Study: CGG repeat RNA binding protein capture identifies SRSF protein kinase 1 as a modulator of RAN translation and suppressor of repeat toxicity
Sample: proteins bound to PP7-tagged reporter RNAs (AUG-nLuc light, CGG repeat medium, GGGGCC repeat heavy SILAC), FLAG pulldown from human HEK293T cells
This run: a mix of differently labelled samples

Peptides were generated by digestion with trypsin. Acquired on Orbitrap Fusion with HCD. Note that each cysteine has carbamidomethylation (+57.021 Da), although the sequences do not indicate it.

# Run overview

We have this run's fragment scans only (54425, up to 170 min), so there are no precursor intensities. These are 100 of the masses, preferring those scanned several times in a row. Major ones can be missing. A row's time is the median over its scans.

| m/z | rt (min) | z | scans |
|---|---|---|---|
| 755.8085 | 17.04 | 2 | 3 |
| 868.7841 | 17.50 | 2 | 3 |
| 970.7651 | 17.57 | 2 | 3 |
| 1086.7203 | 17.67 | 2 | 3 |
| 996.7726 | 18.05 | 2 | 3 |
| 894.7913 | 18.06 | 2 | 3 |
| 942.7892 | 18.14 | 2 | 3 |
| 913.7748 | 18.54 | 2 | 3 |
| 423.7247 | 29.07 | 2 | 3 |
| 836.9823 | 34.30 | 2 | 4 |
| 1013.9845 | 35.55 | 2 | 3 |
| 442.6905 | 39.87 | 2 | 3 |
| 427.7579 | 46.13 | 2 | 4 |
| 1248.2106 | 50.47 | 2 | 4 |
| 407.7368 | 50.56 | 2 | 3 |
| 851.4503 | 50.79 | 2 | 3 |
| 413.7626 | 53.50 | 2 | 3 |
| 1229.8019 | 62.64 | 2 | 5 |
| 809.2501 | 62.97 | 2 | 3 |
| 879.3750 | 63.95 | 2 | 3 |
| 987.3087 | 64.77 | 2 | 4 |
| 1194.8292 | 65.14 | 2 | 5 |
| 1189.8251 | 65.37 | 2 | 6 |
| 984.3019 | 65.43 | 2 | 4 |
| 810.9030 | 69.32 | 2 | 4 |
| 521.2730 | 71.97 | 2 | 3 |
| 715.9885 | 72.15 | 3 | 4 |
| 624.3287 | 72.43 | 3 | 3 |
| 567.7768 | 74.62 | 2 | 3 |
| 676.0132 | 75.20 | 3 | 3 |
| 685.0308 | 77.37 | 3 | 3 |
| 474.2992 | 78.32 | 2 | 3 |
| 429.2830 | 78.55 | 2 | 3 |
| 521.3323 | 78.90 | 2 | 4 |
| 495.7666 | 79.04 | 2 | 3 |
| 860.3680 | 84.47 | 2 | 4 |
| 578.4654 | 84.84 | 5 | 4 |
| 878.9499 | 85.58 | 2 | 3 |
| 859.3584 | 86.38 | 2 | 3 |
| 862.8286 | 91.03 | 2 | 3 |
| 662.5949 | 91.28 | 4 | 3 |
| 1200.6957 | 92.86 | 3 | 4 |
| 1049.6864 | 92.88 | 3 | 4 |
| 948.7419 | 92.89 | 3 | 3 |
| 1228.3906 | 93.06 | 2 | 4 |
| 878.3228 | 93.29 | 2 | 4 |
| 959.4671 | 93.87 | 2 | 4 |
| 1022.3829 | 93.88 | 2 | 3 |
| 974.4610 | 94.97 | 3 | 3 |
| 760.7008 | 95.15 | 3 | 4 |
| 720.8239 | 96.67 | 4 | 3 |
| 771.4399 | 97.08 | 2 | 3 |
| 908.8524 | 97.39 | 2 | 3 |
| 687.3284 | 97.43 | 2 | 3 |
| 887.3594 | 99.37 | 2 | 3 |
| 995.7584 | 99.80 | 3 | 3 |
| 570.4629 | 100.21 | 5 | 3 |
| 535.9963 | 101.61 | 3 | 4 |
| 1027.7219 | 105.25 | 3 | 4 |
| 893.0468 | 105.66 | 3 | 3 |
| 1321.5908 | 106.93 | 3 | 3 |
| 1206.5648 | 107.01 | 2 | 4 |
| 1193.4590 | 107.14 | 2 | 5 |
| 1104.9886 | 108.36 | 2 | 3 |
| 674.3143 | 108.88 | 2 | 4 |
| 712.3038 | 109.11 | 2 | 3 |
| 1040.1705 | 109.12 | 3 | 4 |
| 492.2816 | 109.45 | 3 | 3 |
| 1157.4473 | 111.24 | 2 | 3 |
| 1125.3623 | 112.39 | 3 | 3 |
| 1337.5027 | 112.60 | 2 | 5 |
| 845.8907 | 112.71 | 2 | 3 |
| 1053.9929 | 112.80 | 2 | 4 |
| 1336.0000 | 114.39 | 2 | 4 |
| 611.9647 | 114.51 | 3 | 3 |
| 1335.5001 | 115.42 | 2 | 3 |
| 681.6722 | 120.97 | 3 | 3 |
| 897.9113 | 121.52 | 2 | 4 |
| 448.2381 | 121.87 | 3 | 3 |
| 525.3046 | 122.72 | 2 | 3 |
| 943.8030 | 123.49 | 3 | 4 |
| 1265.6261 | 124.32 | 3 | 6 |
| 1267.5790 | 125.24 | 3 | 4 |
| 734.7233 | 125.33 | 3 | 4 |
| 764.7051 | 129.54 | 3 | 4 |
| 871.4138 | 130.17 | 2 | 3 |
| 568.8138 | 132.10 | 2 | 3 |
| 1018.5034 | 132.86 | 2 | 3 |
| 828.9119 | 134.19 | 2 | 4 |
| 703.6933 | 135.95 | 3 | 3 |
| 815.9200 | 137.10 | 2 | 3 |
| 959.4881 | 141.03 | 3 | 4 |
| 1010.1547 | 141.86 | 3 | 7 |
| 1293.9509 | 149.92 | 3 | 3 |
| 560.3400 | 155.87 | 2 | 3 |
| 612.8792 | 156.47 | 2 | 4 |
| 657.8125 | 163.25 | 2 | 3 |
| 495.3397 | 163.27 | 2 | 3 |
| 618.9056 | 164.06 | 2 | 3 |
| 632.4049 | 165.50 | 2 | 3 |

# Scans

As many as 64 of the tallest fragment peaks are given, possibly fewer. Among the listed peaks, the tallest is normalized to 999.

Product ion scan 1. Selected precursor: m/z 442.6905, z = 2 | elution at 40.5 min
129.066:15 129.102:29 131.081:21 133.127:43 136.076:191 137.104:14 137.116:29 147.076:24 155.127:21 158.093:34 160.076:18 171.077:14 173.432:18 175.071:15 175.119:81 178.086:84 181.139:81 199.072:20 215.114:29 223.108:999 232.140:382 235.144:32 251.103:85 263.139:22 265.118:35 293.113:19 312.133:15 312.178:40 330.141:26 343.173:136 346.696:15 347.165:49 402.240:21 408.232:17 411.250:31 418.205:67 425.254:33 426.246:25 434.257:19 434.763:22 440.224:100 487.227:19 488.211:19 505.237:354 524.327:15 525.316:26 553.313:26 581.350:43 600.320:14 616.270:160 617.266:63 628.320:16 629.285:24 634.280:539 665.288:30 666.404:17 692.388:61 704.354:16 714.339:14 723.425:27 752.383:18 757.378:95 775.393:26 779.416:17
Suggested sequence: SYESAN(deam)GR, very high
Ions assigned:
ion	m/z
y1	175.119
y2	232.140
y3	347.165
y4	418.205
y5	505.237
y6	634.280
b2	251.103
y1-NH3	158.093
y2-NH3	215.114
y3-NH3	330.141
y5-H2O	487.227
y5-NH3	488.211
y6-H2O	616.270
a2	223.108
internal YE-CO	265.118
internal YE	293.113
Imm-Y	136.076

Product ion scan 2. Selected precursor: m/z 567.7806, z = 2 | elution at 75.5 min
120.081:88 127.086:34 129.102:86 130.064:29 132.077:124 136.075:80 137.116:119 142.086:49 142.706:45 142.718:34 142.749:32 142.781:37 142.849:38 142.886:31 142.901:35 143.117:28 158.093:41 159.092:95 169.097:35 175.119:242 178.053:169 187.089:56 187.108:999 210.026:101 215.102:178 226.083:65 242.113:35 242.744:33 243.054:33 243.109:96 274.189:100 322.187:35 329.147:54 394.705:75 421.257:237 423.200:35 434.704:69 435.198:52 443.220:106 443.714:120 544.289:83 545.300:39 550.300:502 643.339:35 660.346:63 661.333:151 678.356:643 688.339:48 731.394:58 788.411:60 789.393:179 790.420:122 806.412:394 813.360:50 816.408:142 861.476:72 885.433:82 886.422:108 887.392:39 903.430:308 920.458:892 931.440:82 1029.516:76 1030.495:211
Suggested sequence: DVNQQEFVR, very high
Ions assigned:
ion	m/z
y1	175.119
y2	274.189
y3	421.257
y4	550.300
y5	678.356
y6	806.412
y7	920.458
b2	215.102
b3	329.147
y1-NH3	158.093
y5-H2O	660.346
y5-NH3	661.333
y6-H2O	788.411
y6-NH3	789.393
y6-H2O^2	394.705
y7-NH3	903.430
a2	187.108
internal NQ	243.109
Imm-F	120.081

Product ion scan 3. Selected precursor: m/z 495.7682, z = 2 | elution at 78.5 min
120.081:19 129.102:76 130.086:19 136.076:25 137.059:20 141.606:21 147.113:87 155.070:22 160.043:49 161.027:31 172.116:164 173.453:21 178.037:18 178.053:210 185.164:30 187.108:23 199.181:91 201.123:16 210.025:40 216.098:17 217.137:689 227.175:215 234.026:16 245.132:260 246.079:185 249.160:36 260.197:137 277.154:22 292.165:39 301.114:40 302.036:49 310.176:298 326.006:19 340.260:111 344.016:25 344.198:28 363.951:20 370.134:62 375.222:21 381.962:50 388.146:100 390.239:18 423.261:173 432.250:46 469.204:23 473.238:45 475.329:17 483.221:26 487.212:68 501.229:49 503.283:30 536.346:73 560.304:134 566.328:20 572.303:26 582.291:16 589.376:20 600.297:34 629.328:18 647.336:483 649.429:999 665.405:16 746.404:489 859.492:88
Suggested sequence: MLVSGAGDIK, very high
Ions assigned:
ion	m/z
y1	147.113
y2	260.197
y3	375.222
y4	432.250
y5	503.283
y6	560.304
y7	647.336
y8	746.404
y9	859.492
b2	245.132
b3	344.198
y1-H2O	129.102
y1-NH3	130.086
y7-H2O	629.328
a2	217.137
internal SGA	216.098
internal GAGD	301.114

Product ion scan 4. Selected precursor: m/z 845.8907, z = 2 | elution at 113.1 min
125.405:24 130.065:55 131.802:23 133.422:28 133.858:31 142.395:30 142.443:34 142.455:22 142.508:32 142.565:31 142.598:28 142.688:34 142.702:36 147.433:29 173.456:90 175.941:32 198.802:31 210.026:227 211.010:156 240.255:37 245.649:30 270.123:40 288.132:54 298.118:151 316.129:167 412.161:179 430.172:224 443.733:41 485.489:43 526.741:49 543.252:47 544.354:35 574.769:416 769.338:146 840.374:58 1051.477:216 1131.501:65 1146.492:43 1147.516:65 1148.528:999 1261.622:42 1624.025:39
Suggested sequence: EWNLPPNAPACMER(+6), high
Ions assigned:
ion	m/z
y6	769.338
y7	840.374
y9	1051.477
y10	1148.528
y10^2	574.769
y11	1261.622
b2	316.129
b3	430.172
b4	543.252
y10-NH3	1131.501
b2-H2O	298.118
b3-H2O	412.161
a2	288.132

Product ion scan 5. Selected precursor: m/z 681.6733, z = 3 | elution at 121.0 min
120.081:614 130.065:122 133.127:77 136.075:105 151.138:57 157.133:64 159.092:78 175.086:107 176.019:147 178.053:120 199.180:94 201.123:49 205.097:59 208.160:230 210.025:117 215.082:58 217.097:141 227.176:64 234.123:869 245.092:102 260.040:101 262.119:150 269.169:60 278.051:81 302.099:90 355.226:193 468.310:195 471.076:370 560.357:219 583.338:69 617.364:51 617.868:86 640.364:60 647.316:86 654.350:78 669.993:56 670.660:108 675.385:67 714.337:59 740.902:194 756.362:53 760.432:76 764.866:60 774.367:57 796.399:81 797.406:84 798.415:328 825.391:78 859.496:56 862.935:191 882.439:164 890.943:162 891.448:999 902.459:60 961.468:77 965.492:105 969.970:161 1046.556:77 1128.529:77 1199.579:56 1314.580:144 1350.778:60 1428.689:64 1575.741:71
Suggested sequence: NFGEDMDDER(+6)LK(+4)DLFGK(+4), very high
Ions assigned:
ion	m/z
y1	151.138
y2	208.160
y3	355.226
y4	468.310
y5	583.338
y9^2	560.357
y10^2	617.868
y11^2	675.385
y12^2	740.902
y13^2	798.415
y14^2	862.935
y15^2	891.448
b2	262.119
y1-H2O	133.127
y15-H2O^2	882.439
b2-NH3	245.092
a2	234.123
internal FG	205.097
internal GED	302.099
Imm-F	120.081

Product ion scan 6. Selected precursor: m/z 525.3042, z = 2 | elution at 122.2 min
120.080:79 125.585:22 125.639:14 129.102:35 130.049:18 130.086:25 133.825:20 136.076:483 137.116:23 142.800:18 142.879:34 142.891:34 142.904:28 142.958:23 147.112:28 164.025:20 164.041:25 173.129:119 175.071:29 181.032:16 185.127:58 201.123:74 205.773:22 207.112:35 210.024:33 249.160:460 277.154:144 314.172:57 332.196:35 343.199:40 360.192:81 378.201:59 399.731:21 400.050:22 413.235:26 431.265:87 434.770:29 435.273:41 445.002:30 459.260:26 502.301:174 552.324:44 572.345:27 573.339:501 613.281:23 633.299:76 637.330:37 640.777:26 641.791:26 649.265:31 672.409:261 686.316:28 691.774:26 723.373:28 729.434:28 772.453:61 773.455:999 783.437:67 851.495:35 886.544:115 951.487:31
Suggested sequence: YLTVAAVFR(+10), very high
Ions assigned:
ion	m/z
y1	185.127
y2	332.196
y3	431.265
y4	502.301
y5	573.339
y6	672.409
y7	773.455
y8	886.544
b2	277.154
b3	378.201
y8-H2O^2	434.770
b3-H2O	360.192
b4-H2O	459.260
a2	249.160
internal TV-CO	173.129
internal TV	201.123
internal TVAA	343.199
Imm-F	120.080
Imm-Y	136.076

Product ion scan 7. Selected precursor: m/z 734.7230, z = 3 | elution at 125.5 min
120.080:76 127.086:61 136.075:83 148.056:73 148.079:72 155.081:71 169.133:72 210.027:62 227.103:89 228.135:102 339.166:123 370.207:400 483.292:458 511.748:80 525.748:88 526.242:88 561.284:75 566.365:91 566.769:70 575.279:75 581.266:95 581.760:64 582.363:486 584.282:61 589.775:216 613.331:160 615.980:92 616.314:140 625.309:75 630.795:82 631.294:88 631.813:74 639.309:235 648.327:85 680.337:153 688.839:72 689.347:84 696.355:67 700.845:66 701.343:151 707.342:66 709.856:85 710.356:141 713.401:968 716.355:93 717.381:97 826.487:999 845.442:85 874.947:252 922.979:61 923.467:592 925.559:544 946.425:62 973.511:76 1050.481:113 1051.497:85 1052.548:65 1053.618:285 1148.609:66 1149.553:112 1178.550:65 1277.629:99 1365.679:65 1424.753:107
Suggested sequence: VPEEEK(+8)DTNVQVLMVLGAGR(+10), high
Ions assigned:
ion	m/z
y4	370.207
y5	483.292
y6	582.363
y7	713.401
y8	826.487
y9	925.559
y10	1053.618
b9	1050.481
b9^2	525.748
b10	1149.553
b10^2	575.279
b11	1277.629
b11^2	639.309
b12^2	688.839
b10-NH3^2	566.769
b11-NH3^2	630.795
b12-NH3^2	680.337
a2	169.133
internal PE	227.103
internal VQ	228.135
b11-NH3^2 iso1	631.294
b12^2 iso1	689.347

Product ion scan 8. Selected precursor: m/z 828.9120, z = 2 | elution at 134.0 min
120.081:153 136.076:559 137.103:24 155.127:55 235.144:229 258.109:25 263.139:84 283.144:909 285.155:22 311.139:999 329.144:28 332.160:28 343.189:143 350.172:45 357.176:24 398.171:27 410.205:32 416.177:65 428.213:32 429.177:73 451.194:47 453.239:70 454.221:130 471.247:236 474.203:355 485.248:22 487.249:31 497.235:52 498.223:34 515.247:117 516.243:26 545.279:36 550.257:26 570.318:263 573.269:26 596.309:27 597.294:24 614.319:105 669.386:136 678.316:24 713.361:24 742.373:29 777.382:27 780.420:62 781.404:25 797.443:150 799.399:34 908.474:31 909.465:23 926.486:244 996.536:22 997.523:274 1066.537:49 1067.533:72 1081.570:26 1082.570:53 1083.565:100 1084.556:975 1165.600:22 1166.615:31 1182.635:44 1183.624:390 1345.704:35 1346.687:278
Suggested sequence: YFYVSAEQVVQGMK(+8), very high
Ions assigned:
ion	m/z
y1	155.127
y3	343.189
y4	471.247
y5	570.318
y6	669.386
y7	797.443
y8	926.486
y9	997.523
y10	1084.556
y11	1183.624
y12	1346.687
b2	311.139
b3	474.203
b4	573.269
y4-H2O	453.239
y4-NH3	454.221
y7-NH3	780.420
y8-H2O	908.474
y8-NH3	909.465
y10-H2O	1066.537
y10-NH3	1067.533
a2	283.144
a4	545.279
internal YV-CO	235.144
internal EQ	258.109
internal YV	263.139
internal VQG	285.155
internal AEQ	329.144
internal YVS-H2O	332.160
internal YVS	350.172
internal EQV	357.176
internal FYV	410.205
internal SAEQ	416.177
internal AEQV	428.213
Imm-F	120.081
Imm-Y	136.076

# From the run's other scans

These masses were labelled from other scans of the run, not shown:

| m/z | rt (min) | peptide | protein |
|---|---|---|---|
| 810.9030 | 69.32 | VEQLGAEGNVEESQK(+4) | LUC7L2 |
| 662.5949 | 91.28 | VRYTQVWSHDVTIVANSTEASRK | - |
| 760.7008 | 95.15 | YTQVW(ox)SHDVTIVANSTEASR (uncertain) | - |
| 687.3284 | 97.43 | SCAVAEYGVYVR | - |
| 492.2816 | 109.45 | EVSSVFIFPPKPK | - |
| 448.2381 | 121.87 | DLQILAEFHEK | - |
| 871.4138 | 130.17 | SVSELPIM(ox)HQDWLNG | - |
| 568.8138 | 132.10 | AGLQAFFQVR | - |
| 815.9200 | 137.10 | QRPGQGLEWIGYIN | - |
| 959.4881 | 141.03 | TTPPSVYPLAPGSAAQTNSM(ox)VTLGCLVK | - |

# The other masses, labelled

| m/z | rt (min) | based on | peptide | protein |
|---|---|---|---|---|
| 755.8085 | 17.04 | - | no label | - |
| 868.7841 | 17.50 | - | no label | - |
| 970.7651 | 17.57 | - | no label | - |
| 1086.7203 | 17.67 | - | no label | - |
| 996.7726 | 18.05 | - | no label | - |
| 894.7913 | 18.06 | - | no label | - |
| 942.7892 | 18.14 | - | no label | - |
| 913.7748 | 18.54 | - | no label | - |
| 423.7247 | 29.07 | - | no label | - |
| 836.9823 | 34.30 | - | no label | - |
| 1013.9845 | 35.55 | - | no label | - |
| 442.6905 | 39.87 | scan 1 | SYESAN(deam)GR | LUC7L2 |
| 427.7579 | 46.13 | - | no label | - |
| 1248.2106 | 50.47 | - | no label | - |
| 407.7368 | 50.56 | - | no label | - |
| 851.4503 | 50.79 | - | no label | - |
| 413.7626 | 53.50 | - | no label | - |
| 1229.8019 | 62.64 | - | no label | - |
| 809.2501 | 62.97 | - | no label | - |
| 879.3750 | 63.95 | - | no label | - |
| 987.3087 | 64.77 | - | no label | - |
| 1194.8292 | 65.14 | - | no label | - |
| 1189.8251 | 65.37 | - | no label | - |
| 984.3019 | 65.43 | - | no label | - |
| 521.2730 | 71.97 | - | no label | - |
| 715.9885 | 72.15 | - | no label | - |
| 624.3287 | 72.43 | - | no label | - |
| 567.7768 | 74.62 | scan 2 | DVNQQEFVR | RPS19 |
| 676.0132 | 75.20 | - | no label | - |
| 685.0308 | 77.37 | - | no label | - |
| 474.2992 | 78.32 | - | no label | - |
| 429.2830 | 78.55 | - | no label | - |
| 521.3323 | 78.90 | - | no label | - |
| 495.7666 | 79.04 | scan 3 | MLVSGAGDIK | CCT6A (or a close relative) |
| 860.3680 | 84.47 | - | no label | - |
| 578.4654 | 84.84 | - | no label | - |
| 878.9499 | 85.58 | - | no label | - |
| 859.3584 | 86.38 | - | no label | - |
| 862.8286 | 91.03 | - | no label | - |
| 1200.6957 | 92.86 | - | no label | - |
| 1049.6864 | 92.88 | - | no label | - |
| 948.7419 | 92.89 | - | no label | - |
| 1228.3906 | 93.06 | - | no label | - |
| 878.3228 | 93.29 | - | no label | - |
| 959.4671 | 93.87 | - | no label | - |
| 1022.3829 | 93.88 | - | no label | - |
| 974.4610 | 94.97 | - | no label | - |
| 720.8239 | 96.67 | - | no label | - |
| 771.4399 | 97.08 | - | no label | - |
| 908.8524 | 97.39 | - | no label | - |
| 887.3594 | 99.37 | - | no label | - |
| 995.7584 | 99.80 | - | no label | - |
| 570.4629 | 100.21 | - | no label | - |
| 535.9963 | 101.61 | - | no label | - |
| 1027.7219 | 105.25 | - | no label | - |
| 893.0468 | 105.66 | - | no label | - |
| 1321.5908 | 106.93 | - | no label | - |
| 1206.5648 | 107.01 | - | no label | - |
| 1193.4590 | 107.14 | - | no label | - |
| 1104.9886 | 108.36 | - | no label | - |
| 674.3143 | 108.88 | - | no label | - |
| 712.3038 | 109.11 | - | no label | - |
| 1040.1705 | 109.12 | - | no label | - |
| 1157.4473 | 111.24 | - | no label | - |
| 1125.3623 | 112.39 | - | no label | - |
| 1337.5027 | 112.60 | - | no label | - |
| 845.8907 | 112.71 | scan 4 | EWNLPPNAPACMER(+6) | WDR77 |
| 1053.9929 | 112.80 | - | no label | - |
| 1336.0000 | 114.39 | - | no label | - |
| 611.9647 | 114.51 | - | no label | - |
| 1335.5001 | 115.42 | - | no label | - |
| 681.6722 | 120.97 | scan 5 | NFGEDMDDER(+6)LK(+4)DLFGK(+4) | PABPC1 (or a close relative) |
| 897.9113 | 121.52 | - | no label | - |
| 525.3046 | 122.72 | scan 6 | YLTVAAVFR(+10) | TUBB (or a close relative) |
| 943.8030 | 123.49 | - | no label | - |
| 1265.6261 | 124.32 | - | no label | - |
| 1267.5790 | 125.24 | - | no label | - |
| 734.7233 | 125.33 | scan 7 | VPEEEK(+8)DTNVQVLMVLGAGR(+10) | PRMT5 |
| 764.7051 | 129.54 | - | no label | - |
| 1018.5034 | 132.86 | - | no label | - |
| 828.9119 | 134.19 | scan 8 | YFYVSAEQVVQGMK(+8) | TXNDC12 |
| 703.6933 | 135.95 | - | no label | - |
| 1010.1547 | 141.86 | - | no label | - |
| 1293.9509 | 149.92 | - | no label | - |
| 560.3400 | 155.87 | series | likely a PEG-type polymer or detergent, one of a series with steps of C2H4O | - |
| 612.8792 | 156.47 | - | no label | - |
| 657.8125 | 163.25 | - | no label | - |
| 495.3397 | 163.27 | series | likely a PEG-type polymer or detergent, one of a series with steps of C2H4O | - |
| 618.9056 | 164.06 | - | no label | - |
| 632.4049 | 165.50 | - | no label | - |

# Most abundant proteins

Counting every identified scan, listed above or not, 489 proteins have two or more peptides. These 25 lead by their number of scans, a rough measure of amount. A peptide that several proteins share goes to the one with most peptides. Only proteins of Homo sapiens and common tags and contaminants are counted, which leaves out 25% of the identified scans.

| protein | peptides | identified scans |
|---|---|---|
| General transcription factor II-I (GTF2I, P78347) | 54 | 142 |
| Putative RNA-binding protein Luc7-like 2 (LUC7L2, Q9Y383) | 27 | 139 |
| Protein arginine N-methyltransferase 5 (PRMT5, O14744) | 38 | 135 |
| Eukaryotic translation initiation factor 3 subunit A (EIF3A, Q14152) | 71 | 134 |
| RNA-binding protein FUS (FUS, P35637) | 15 | 98 |
| Probable ATP-dependent RNA helicase DDX46 (DDX46, Q7L014) | 44 | 97 |
| Protein phosphatase 1B (PPM1B, O75688) | 27 | 94 |
| Large ribosomal subunit protein eL38 (RPL38, P63173) | 8 | 89 |
| Bcl-2-associated transcription factor 1 (BCLAF1, Q9NYF8) | 40 | 88 |
| Tubulin beta chain (TUBB, P07437) | 26 | 88 |
| Pre-mRNA-splicing factor 38B (PRPF38B, Q5VTL8) | 30 | 84 |
| Eukaryotic translation initiation factor 4B (EIF4B, P23588) | 35 | 83 |
| SERPINE1 mRNA-binding protein 1 (SERBP1, Q8NC51) | 31 | 79 |
| Serine/arginine repetitive matrix protein 2 (SRRM2, Q9UQ35) | 52 | 69 |
| Polyadenylate-binding protein 1 (PABPC1, P11940) | 33 | 65 |
| Filamin-A (FLNA, P21333) | 33 | 65 |
| Thyroid hormone receptor-associated protein 3 (THRAP3, Q9Y2W1) | 29 | 63 |
| Poly [ADP-ribose] polymerase 1 (PARP1, P09874) | 30 | 62 |
| Heat shock cognate 71 kDa protein (HSPA8, P11142) | 31 | 61 |
| Peptidyl-prolyl cis-trans isomerase-like 4 (PPIL4, Q8WUA2) | 27 | 60 |
| Protein RCC2 (RCC2, Q9P258) | 25 | 60 |
| T-complex protein 1 subunit gamma (CCT3, P49368) | 29 | 57 |
| Protein LSM14 homolog A (LSM14A, Q8ND56) | 25 | 57 |
| Peptidyl-prolyl cis-trans isomerase B (PPIB, P23284) | 15 | 56 |
| Luc7-like protein 3 (LUC7L3, O95232) | 22 | 54 |